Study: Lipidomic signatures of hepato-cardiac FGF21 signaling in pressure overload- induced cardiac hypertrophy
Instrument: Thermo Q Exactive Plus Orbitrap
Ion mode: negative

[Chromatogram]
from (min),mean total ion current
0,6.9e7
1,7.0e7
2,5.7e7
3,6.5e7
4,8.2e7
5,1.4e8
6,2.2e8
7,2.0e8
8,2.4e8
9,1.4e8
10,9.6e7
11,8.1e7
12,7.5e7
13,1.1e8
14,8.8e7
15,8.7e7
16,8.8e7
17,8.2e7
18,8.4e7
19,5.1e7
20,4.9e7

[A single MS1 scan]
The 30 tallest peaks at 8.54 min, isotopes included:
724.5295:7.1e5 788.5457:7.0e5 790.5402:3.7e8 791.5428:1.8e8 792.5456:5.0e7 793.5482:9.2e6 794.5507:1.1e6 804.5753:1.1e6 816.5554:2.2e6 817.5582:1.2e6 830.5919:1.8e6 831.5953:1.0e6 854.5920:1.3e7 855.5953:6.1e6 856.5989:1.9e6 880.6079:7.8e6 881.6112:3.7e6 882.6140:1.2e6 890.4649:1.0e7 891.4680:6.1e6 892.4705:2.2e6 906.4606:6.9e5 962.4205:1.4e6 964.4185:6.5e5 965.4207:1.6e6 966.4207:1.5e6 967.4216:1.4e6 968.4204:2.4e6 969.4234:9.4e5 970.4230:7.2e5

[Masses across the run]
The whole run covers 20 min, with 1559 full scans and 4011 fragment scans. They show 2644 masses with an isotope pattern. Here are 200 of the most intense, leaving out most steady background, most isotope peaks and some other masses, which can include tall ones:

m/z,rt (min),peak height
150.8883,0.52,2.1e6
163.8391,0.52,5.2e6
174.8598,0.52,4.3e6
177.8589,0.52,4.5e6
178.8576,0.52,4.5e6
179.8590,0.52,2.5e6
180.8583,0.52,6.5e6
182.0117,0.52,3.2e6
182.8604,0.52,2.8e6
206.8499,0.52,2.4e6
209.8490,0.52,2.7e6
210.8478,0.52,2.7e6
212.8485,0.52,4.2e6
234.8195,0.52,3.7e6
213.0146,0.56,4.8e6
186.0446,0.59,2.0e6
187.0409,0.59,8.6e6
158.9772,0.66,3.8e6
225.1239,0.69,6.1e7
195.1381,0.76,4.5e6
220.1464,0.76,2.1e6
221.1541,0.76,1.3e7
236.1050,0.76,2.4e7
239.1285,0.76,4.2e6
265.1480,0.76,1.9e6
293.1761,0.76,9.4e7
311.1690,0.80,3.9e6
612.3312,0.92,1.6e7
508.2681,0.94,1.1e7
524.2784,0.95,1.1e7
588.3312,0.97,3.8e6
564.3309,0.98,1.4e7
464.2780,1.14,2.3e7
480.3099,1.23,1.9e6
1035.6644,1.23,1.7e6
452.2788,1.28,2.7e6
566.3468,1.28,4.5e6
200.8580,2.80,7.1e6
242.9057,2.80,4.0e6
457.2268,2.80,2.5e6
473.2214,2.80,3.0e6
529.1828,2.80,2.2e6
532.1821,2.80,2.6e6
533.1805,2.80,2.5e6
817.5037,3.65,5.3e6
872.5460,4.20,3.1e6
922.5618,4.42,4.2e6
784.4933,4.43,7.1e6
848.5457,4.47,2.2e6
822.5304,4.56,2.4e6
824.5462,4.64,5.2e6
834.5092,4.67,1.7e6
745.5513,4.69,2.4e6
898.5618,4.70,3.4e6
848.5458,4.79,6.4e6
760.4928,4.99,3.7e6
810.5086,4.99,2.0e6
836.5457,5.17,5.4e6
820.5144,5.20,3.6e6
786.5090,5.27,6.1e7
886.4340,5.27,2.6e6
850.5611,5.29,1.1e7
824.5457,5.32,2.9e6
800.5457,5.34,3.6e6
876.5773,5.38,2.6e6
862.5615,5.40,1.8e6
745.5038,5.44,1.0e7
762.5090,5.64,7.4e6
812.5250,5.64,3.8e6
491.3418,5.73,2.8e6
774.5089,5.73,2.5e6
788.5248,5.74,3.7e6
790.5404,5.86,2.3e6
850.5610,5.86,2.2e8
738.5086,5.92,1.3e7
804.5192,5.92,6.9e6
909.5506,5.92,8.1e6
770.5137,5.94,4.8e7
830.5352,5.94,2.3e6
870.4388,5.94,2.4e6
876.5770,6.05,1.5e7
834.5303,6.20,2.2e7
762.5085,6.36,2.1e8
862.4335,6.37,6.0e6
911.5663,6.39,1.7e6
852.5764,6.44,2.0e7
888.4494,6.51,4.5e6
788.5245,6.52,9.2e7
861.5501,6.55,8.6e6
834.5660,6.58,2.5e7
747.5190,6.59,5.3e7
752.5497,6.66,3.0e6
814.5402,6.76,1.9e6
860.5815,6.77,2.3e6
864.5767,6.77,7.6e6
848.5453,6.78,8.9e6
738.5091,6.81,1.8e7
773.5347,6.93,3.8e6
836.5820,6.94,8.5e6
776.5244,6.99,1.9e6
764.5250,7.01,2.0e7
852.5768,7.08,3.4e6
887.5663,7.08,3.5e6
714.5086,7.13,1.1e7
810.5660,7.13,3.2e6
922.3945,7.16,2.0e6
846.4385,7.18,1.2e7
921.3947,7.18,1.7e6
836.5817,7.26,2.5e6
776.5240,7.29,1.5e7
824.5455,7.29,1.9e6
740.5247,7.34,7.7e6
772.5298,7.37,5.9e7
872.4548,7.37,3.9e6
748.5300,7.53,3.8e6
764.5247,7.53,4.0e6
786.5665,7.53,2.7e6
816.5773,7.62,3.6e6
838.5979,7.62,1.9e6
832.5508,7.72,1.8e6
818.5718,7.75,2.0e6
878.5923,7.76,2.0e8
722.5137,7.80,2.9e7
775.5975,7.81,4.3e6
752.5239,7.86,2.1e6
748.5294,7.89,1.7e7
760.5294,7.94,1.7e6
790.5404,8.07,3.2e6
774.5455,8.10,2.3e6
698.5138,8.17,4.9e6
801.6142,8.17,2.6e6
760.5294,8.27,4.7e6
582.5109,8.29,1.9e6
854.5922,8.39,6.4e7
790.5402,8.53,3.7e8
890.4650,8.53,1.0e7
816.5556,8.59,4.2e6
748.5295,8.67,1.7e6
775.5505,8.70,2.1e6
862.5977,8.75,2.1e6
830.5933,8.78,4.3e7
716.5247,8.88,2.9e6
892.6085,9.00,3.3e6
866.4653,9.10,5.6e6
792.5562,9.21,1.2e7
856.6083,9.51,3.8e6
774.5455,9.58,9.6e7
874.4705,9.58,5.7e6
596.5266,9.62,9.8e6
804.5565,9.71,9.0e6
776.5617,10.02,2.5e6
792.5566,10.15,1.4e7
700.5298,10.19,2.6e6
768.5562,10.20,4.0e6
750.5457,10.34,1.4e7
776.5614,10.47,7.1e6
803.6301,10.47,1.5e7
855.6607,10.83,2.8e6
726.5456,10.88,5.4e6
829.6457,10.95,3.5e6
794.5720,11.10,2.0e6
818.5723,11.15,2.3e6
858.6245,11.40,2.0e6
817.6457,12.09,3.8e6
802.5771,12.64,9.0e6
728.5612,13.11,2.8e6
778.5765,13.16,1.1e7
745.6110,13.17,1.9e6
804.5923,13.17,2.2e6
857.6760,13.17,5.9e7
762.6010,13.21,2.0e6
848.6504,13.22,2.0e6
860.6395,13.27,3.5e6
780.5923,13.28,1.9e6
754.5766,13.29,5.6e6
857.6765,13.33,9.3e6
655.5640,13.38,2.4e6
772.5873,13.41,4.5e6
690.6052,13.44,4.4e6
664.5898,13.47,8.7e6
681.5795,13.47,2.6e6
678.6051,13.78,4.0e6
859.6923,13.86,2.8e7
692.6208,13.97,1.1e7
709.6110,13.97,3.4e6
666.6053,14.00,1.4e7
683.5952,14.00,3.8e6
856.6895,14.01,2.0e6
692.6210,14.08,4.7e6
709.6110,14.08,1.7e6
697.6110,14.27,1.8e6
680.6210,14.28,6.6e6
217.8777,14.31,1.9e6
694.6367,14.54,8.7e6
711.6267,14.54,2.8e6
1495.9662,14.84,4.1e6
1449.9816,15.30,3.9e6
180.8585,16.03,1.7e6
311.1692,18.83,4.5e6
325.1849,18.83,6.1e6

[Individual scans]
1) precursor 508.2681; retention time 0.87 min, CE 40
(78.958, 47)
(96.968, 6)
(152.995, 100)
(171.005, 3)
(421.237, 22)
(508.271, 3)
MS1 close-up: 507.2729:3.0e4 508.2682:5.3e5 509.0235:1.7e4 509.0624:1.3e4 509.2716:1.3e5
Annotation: Probably LPS 17:1, C23H44NO9P, as [M-H]-. (p = 0.87).
Annotated peaks: 152.995: C3H6O5P- | 421.237: C20H38O7P- loss of C3H5NO2 | 508.271: precursor

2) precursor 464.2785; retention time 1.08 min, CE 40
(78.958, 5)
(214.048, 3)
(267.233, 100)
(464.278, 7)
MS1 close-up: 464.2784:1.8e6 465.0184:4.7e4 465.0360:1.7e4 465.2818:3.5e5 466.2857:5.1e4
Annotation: Probably LPE 17:1, C22H44NO7P, as [M-H]-. (p = 0.75).
Annotated peaks: 267.233: C17H31O2- loss of C5H12NO5P | 464.278: precursor

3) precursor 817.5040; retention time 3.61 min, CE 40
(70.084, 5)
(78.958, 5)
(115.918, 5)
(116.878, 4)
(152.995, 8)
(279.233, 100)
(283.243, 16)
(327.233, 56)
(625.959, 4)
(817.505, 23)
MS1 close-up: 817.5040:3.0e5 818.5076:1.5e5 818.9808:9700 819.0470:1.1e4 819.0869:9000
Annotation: The fragments point to phosphatidylglycerol (or its isomer BMP): PG 18:2_22:6, C46H75O10P, [M-H]-.
Annotated peaks: 279.233: C18H31O2- | 283.243: C21H31- | 327.233: C22H31O2- | 817.505: precursor

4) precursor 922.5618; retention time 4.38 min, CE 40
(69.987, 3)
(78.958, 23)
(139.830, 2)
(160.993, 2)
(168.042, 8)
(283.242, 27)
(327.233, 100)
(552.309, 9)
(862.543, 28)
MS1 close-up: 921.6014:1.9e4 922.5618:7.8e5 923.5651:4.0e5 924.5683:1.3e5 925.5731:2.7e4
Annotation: Lipid: PC 22:6_22:6 (C52H80NO8P, [M+HCOO]-).
Annotated peaks: 168.042: C4H11NO4P- | 283.242: C21H31- | 327.233: C22H31O2- | 552.309: C29H47NO7P-

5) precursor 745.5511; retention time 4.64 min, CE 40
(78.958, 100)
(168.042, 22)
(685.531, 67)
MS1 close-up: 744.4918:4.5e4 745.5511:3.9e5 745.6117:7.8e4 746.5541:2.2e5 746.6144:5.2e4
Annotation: Lipid: SM 34:2;O2 (C39H77N2O6P, [M+HCOO]-).
Annotated peaks: 168.042: C4H11NO4P-

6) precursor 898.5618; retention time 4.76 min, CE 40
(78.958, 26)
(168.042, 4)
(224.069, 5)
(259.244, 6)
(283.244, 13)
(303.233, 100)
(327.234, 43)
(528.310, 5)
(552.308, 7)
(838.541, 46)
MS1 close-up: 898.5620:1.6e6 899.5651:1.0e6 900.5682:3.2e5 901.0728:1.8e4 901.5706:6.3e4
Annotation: The fragments point to phosphatidylcholine: PC 20:4_22:6, C50H80NO8P, [M+HCOO]-.
Annotated peaks: 224.069: C7H15NO5P- | 259.244: C19H31- | 283.244: C21H31- | 303.233: C20H31O2- | 552.308: C29H47NO7P- | 838.541: C49H77NO8P- loss of C2H4O2

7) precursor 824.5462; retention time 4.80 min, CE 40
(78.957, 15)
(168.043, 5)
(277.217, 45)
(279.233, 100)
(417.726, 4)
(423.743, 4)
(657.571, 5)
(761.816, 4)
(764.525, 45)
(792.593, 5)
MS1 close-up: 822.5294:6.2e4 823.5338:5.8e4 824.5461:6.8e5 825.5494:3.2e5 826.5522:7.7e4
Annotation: Level 3: PC 18:2_18:3 | C44H78NO8P | [M+HCOO]-. Double-bond positions are not determined.
Annotated peaks: 168.043: C4H11NO4P- | 277.217: C18H29O2- | 279.233: C18H31O2- | 764.525: C43H75NO8P- loss of C2H4O2

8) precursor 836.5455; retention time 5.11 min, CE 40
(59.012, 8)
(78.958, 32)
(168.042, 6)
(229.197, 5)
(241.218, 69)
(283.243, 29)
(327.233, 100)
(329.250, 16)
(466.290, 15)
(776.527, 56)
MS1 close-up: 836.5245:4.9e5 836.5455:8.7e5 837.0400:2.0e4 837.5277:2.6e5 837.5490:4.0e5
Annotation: Fragments are those of a phosphatidylcholine. Mass fits PC 15:0_22:6, C45H78NO8P, as [M+HCOO]-. Double-bond positions are not determined.
Annotated peaks: 168.042: C4H11NO4P- | 229.197: C17H25- | 241.218: C15H29O2- | 283.243: C21H31- | 327.233: C22H31O2-

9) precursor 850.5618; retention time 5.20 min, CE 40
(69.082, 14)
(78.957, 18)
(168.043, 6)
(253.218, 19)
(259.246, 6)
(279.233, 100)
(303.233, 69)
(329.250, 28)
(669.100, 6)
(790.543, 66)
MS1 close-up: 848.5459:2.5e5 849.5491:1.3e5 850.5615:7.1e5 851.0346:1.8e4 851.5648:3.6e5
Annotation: phosphatidylcholine; PC 18:2_20:4; C46H80NO8P; [M+HCOO]-.
Annotated peaks: 168.043: C4H11NO4P- | 279.233: C18H31O2- | 303.233: C20H31O2-

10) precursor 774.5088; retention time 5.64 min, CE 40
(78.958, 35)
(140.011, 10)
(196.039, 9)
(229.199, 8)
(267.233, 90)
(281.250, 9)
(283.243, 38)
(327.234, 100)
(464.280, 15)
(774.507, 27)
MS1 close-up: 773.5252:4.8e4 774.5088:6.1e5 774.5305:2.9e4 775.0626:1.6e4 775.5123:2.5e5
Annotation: Fragments are those of a phosphatidylethanolamine. Mass fits PE 17:1_22:6, C44H74NO8P, as [M-H]-.
Annotated peaks: 140.011: C6H4O4-• | 196.039: C5H11NO5P- | 267.233: C17H31O2- | 283.243: C21H31- | 327.234: C22H31O2- | 464.280: C29H38NO4- | 774.507: precursor

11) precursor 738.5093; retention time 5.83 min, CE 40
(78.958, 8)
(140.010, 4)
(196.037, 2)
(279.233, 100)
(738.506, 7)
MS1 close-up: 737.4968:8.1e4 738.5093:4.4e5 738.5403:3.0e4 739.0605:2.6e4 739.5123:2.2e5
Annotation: Level 3: PE 18:2_18:2 | C41H74NO8P | [M-H]-. Chain lengths come from the fragments; sn-positions and double-bond positions are open.
Annotated peaks: 279.233: C18H31O2- | 738.506: precursor

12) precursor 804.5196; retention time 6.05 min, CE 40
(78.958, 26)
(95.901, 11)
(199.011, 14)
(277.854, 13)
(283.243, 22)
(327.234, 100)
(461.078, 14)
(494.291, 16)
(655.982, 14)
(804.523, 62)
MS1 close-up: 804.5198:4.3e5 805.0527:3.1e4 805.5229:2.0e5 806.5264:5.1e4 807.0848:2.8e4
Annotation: Probably PE O-38:8, C43H72NO7P, as [M+CH3COO]-. Another ion of the same compound would help confirm this. (p = 0.81).
Annotated peaks: 199.011: C7H5NO6-• | 283.243: C21H31- | 327.234: C22H31O2- | 494.291: C30H40NO5- | 804.523: precursor

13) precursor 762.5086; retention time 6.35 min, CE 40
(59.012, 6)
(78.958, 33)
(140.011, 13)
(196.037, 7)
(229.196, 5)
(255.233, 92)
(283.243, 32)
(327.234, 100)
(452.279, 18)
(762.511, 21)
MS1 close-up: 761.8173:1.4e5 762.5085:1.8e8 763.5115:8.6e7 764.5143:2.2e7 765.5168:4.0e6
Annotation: phosphatidylethanolamine; PE 16:0_22:6; C43H74NO8P; [M-H]-.
Annotated peaks: 140.011: C6H4O4-• | 196.037: C5H11NO5P- | 229.196: C17H25- | 255.233: C16H31O2- | 283.243: C21H31- | 327.234: C22H31O2- | 762.511: precursor

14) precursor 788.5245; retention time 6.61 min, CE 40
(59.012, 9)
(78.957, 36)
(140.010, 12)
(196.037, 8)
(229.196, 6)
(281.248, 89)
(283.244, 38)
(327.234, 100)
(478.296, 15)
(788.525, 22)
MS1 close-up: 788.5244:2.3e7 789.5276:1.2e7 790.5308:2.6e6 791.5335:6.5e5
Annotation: phosphatidylethanolamine; PE 18:1_22:6; C45H76NO8P; [M-H]-.
Annotated peaks: 140.010: C6H4O4-• | 196.037: C5H11NO5P- | 229.196: C17H25- | 281.248: C18H33O2- | 283.244: C21H31- | 327.234: C22H31O2- | 478.296: C30H40NO4- | 788.525: precursor

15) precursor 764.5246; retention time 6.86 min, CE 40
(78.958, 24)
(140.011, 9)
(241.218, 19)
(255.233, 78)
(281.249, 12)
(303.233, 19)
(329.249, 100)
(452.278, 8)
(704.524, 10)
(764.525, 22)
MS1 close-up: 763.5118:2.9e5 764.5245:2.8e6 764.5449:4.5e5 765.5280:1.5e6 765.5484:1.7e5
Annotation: Fragments are those of a phosphatidylethanolamine. Mass fits PE 16:0_22:5, C43H76NO8P, as [M-H]-.
Annotated peaks: 241.218: C15H29O2- | 255.233: C16H31O2- | 281.249: C18H33O2- | 303.233: C20H31O2- | 329.249: C22H33O2- | 452.278: C21H43NO7P- | 764.525: precursor

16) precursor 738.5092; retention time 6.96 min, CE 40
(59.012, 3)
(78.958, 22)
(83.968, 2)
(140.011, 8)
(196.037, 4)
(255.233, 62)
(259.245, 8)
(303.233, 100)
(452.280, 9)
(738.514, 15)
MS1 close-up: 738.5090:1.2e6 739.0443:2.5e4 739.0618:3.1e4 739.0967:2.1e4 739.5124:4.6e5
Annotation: Lipid: PE 16:0_20:4 (C41H74NO8P, [M-H]-).
Annotated peaks: 140.011: C2H7NO4P- | 255.233: C16H31O2- | 303.233: C20H31O2- | 738.514: precursor

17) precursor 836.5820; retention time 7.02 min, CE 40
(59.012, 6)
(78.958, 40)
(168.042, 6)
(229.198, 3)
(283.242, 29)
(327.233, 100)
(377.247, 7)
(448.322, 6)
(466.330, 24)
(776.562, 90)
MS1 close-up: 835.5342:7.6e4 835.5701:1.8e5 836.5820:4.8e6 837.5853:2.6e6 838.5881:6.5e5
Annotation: Lipid PC O-38:6 (C46H82NO7P, [M+HCOO]-); chains and positions are not fixed. (p = 0.94).
Annotated peaks: 168.042: C4H11NO4P- | 283.242: C21H31- | 327.233: C22H31O2- | 377.247: C19H38O5P- | 448.322: C30H42NO2- | 466.330: C23H49NO6P- | 776.562: C45H79NO7P- loss of C2H4O2

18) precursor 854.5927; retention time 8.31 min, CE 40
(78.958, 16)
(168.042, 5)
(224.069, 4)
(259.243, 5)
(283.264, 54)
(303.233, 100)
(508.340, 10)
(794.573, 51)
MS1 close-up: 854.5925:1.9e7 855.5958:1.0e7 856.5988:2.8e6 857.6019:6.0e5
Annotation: phosphatidylcholine; PC 18:0_20:4; C46H84NO8P; [M+HCOO]-.
Annotated peaks: 168.042: C4H11NO4P- | 259.243: C19H31- | 283.264: C18H35O2- | 303.233: C20H31O2- | 508.340: C25H51NO7P-

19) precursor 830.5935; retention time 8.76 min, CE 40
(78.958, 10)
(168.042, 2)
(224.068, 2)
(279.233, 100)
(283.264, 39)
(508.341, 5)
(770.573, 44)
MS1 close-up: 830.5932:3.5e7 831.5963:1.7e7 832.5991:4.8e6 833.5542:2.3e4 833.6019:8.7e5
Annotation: Fragments are those of a phosphatidylcholine. Mass fits PC 18:0_18:2, C44H84NO8P, as [M+HCOO]-.
Annotated peaks: 279.233: C18H31O2- | 283.264: C18H35O2- | 508.341: C25H51NO7P-

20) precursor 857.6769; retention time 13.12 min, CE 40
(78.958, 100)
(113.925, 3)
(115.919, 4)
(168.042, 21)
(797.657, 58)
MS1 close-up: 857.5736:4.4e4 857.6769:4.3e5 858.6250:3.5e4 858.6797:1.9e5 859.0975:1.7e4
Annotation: sphingomyelin; SM 42:2;O2; C47H93N2O6P; [M+HCOO]-. Only the total of carbons and double bonds is known.
Annotated peaks: 168.042: C4H11NO4P-

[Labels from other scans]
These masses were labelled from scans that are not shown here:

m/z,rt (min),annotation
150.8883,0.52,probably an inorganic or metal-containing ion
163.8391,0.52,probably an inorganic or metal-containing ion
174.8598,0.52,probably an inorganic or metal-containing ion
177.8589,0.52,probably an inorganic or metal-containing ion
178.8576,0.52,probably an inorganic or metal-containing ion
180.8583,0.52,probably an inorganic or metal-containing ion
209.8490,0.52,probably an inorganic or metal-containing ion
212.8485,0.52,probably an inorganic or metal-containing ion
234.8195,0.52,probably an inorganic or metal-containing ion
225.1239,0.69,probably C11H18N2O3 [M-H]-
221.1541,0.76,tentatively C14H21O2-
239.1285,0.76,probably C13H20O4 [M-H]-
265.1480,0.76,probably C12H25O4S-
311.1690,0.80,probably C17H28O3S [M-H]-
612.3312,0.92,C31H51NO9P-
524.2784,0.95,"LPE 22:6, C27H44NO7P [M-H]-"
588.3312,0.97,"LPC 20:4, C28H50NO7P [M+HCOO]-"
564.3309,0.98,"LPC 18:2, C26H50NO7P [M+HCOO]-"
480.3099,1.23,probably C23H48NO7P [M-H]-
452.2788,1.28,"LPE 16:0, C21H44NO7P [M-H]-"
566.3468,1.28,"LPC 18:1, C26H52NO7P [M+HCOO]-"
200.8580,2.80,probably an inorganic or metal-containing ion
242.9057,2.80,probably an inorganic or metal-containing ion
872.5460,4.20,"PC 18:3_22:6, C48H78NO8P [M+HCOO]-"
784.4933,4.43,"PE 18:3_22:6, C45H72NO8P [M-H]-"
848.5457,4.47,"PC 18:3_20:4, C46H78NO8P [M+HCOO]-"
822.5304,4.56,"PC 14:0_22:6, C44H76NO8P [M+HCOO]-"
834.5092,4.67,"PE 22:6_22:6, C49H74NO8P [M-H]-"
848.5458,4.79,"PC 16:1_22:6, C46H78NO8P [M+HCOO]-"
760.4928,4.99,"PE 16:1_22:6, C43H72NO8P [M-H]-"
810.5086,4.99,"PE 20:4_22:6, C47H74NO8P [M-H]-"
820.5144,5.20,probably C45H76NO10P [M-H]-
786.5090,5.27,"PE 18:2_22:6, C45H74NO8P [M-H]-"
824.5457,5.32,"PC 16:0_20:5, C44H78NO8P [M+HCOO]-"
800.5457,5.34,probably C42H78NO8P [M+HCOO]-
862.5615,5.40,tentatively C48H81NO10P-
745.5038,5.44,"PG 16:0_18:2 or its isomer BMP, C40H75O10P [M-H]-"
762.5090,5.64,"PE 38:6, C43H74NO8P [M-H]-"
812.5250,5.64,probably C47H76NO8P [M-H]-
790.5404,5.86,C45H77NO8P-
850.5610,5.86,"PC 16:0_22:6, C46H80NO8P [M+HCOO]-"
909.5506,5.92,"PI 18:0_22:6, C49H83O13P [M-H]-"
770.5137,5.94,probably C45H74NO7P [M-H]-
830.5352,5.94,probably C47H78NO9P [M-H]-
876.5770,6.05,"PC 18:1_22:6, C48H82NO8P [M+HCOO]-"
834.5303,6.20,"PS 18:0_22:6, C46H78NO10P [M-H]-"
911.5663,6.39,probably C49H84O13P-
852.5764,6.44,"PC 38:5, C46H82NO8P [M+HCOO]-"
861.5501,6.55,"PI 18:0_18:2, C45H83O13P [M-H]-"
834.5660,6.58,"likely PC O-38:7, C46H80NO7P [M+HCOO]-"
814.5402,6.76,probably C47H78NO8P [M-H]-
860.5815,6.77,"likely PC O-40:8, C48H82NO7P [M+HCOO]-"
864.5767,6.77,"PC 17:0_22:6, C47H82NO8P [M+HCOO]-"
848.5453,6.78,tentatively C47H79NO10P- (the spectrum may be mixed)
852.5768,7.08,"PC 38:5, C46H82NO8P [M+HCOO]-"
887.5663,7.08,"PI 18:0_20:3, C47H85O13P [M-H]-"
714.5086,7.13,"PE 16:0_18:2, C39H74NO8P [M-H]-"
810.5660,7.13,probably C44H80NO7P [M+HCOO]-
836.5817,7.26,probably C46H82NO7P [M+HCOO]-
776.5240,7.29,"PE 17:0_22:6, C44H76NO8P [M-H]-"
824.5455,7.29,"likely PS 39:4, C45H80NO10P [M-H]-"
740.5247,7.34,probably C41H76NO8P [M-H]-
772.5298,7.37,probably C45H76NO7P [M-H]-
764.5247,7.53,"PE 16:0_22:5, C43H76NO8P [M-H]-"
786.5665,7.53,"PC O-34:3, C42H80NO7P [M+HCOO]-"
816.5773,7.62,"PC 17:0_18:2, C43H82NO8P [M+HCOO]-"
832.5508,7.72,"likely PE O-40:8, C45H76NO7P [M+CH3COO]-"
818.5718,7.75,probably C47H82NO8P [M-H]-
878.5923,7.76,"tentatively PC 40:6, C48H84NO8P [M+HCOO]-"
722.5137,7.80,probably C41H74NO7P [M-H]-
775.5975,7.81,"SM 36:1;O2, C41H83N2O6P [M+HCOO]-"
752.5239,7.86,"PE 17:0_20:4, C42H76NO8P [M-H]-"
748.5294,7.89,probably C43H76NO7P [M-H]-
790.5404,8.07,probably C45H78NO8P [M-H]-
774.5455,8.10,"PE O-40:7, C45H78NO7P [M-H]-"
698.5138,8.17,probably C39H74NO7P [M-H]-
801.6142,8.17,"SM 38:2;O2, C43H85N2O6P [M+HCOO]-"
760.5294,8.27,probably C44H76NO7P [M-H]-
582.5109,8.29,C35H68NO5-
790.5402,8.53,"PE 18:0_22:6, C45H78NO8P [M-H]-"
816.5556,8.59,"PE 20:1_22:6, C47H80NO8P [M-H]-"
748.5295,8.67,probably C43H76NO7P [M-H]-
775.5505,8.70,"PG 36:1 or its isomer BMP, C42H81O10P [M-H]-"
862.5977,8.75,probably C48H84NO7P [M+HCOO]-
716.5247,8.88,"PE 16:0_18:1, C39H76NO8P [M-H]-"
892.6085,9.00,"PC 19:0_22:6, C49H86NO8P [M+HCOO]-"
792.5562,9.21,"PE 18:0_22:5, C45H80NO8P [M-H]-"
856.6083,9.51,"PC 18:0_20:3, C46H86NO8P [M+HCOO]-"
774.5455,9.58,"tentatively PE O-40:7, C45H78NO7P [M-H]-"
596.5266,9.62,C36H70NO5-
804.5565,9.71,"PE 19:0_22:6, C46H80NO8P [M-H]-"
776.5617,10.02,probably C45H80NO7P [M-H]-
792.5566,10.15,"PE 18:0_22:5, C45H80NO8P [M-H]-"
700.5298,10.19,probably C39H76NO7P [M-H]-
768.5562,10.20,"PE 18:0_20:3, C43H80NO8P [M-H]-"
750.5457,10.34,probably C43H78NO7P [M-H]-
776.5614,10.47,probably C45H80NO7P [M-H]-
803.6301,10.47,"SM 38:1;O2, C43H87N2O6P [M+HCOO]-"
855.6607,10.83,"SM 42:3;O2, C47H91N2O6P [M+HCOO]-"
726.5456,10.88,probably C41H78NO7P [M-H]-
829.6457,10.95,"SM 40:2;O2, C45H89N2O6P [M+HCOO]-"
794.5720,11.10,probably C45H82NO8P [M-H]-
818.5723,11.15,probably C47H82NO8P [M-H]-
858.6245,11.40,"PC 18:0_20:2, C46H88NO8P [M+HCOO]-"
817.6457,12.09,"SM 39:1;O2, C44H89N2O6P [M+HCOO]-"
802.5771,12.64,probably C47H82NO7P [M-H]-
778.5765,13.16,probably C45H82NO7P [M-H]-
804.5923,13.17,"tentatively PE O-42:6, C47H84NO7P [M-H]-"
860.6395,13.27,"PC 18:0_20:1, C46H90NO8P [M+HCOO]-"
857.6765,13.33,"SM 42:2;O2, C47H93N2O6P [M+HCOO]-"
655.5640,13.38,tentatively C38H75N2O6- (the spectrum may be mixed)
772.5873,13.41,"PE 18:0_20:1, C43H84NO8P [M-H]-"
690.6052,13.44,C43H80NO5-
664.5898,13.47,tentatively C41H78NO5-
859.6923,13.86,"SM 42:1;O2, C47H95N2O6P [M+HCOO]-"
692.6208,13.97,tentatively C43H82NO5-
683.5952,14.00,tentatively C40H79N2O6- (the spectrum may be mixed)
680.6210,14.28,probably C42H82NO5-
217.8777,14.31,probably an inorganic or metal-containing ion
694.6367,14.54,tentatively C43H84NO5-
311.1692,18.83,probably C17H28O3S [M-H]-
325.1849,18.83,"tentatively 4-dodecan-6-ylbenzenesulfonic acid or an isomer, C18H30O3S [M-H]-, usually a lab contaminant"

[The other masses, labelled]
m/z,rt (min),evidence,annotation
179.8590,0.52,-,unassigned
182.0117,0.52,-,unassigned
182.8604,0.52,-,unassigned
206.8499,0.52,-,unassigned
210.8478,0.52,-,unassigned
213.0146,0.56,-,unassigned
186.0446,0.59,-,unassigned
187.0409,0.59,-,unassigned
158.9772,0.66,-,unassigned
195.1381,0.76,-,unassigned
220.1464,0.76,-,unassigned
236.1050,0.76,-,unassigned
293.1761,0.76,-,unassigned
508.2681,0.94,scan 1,"likely LPS 17:1, C23H44NO9P [M-H]-"
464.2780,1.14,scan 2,"likely LPE 17:1, C22H44NO7P [M-H]-, often an added standard"
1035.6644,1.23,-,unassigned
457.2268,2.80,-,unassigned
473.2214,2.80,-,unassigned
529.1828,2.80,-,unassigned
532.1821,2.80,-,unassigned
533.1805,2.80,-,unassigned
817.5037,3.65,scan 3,"PG 18:2_22:6 or its isomer BMP, C46H75O10P [M-H]-"
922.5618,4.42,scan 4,"PC 22:6_22:6, C52H80NO8P [M+HCOO]-"
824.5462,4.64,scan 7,"PC 18:2_18:3, C44H78NO8P [M+HCOO]-"
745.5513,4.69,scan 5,"SM 34:2;O2, C39H77N2O6P [M+HCOO]-"
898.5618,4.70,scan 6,"PC 20:4_22:6, C50H80NO8P [M+HCOO]-"
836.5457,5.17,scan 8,"PC 15:0_22:6, C45H78NO8P [M+HCOO]-"
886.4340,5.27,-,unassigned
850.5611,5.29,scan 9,"PC 18:2_20:4, C46H80NO8P [M+HCOO]-"
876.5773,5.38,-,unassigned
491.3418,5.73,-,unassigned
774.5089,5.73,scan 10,"PE 17:1_22:6, C44H74NO8P [M-H]-"
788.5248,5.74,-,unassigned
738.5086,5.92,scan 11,"PE 18:2_18:2, C41H74NO8P [M-H]-"
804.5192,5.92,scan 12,"likely PE O-38:8, C43H72NO7P [M+CH3COO]-"
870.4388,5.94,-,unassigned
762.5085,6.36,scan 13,"PE 16:0_22:6, C43H74NO8P [M-H]-"
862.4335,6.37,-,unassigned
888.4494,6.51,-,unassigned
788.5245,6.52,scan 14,"PE 18:1_22:6, C45H76NO8P [M-H]-"
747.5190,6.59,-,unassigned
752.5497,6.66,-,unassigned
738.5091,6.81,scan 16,"PE 16:0_20:4, C41H74NO8P [M-H]-"
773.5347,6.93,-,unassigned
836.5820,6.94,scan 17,"PC O-38:6, C46H82NO7P [M+HCOO]-"
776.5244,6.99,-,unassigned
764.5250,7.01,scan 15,"PE 16:0_22:5, C43H76NO8P [M-H]-"
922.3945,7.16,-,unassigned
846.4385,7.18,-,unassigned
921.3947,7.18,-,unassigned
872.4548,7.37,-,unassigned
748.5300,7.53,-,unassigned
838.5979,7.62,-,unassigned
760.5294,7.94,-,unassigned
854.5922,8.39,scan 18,"PC 18:0_20:4, C46H84NO8P [M+HCOO]-"
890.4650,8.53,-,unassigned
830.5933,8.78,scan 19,"PC 18:0_18:2, C44H84NO8P [M+HCOO]-"
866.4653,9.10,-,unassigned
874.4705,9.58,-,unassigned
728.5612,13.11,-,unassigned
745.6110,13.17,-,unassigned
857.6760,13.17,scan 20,"SM 42:2;O2, C47H93N2O6P [M+HCOO]-"
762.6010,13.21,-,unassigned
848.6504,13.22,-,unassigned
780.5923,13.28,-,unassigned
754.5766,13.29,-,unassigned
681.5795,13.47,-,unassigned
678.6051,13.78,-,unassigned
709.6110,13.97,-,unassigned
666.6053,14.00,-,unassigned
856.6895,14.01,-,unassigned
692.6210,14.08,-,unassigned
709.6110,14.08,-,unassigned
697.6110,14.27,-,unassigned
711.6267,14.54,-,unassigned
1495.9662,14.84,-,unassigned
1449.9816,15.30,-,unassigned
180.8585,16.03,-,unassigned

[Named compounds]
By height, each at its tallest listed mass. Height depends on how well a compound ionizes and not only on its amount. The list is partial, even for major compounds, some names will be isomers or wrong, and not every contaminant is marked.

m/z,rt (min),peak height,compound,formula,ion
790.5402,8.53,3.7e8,PE 18:0_22:6,C45H78NO8P,[M-H]-
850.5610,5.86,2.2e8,PC 16:0_22:6,C46H80NO8P,[M+HCOO]-
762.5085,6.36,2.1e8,PE 16:0_22:6,C43H74NO8P,[M-H]-
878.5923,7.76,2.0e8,tentatively PC 40:6,C48H84NO8P,[M+HCOO]-
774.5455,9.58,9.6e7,tentatively PE O-40:7,C45H78NO7P,[M-H]-
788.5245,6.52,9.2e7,PE 18:1_22:6,C45H76NO8P,[M-H]-
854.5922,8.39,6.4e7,PC 18:0_20:4,C46H84NO8P,[M+HCOO]-
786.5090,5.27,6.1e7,PE 18:2_22:6,C45H74NO8P,[M-H]-
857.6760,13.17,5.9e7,SM 42:2;O2,C47H93N2O6P,[M+HCOO]-
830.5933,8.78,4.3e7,PC 18:0_18:2,C44H84NO8P,[M+HCOO]-
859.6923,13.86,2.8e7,SM 42:1;O2,C47H95N2O6P,[M+HCOO]-
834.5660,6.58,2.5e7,likely PC O-38:7,C46H80NO7P,[M+HCOO]-
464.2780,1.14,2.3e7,"likely LPE 17:1, often an added standard",C22H44NO7P,[M-H]-
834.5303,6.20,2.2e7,PS 18:0_22:6,C46H78NO10P,[M-H]-
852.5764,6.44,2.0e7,PC 38:5,C46H82NO8P,[M+HCOO]-
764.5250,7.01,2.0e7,PE 16:0_22:5,C43H76NO8P,[M-H]-
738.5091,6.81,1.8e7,PE 16:0_20:4,C41H74NO8P,[M-H]-
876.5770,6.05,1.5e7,PC 18:1_22:6,C48H82NO8P,[M+HCOO]-
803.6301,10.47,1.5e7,SM 38:1;O2,C43H87N2O6P,[M+HCOO]-
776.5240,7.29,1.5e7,PE 17:0_22:6,C44H76NO8P,[M-H]-
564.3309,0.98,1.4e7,LPC 18:2,C26H50NO7P,[M+HCOO]-
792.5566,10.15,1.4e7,PE 18:0_22:5,C45H80NO8P,[M-H]-
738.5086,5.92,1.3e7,PE 18:2_18:2,C41H74NO8P,[M-H]-
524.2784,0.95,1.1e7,LPE 22:6,C27H44NO7P,[M-H]-
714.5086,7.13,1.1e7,PE 16:0_18:2,C39H74NO8P,[M-H]-
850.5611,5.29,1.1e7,PC 18:2_20:4,C46H80NO8P,[M+HCOO]-
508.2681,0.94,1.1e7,likely LPS 17:1,C23H44NO9P,[M-H]-
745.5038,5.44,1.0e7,PG 16:0_18:2 or its isomer BMP,C40H75O10P,[M-H]-
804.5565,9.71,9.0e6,PE 19:0_22:6,C46H80NO8P,[M-H]-
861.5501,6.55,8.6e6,PI 18:0_18:2,C45H83O13P,[M-H]-
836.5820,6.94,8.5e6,PC O-38:6,C46H82NO7P,[M+HCOO]-
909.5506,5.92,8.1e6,PI 18:0_22:6,C49H83O13P,[M-H]-
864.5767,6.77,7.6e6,PC 17:0_22:6,C47H82NO8P,[M+HCOO]-
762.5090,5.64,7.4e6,PE 38:6,C43H74NO8P,[M-H]-
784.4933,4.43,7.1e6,PE 18:3_22:6,C45H72NO8P,[M-H]-
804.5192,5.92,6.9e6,likely PE O-38:8,C43H72NO7P,[M+CH3COO]-
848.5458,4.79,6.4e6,PC 16:1_22:6,C46H78NO8P,[M+HCOO]-
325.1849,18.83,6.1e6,"tentatively 4-dodecan-6-ylbenzenesulfonic acid or an isomer, usually a lab contaminant",C18H30O3S,[M-H]-
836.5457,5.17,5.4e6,PC 15:0_22:6,C45H78NO8P,[M+HCOO]-
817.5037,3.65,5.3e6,PG 18:2_22:6 or its isomer BMP,C46H75O10P,[M-H]-
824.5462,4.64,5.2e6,PC 18:2_18:3,C44H78NO8P,[M+HCOO]-
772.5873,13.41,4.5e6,PE 18:0_20:1,C43H84NO8P,[M-H]-
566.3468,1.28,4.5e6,LPC 18:1,C26H52NO7P,[M+HCOO]-
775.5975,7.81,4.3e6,SM 36:1;O2,C41H83N2O6P,[M+HCOO]-
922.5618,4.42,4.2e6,PC 22:6_22:6,C52H80NO8P,[M+HCOO]-
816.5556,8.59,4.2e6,PE 20:1_22:6,C47H80NO8P,[M-H]-
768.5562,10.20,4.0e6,PE 18:0_20:3,C43H80NO8P,[M-H]-
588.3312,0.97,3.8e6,LPC 20:4,C28H50NO7P,[M+HCOO]-
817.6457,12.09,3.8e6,SM 39:1;O2,C44H89N2O6P,[M+HCOO]-
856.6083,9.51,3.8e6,PC 18:0_20:3,C46H86NO8P,[M+HCOO]-
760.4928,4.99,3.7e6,PE 16:1_22:6,C43H72NO8P,[M-H]-
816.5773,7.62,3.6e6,PC 17:0_18:2,C43H82NO8P,[M+HCOO]-
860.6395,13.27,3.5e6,PC 18:0_20:1,C46H90NO8P,[M+HCOO]-
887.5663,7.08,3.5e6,PI 18:0_20:3,C47H85O13P,[M-H]-
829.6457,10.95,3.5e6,SM 40:2;O2,C45H89N2O6P,[M+HCOO]-
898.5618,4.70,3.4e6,PC 20:4_22:6,C50H80NO8P,[M+HCOO]-
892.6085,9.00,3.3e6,PC 19:0_22:6,C49H86NO8P,[M+HCOO]-
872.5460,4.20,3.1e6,PC 18:3_22:6,C48H78NO8P,[M+HCOO]-
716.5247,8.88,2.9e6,PE 16:0_18:1,C39H76NO8P,[M-H]-
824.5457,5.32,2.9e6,PC 16:0_20:5,C44H78NO8P,[M+HCOO]-
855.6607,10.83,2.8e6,SM 42:3;O2,C47H91N2O6P,[M+HCOO]-
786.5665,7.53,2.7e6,PC O-34:3,C42H80NO7P,[M+HCOO]-
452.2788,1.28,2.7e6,LPE 16:0,C21H44NO7P,[M-H]-
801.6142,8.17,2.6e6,SM 38:2;O2,C43H85N2O6P,[M+HCOO]-
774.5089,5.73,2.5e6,PE 17:1_22:6,C44H74NO8P,[M-H]-
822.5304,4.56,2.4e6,PC 14:0_22:6,C44H76NO8P,[M+HCOO]-
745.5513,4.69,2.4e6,SM 34:2;O2,C39H77N2O6P,[M+HCOO]-
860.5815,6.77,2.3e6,likely PC O-40:8,C48H82NO7P,[M+HCOO]-
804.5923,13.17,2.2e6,tentatively PE O-42:6,C47H84NO7P,[M-H]-
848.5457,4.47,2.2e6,PC 18:3_20:4,C46H78NO8P,[M+HCOO]-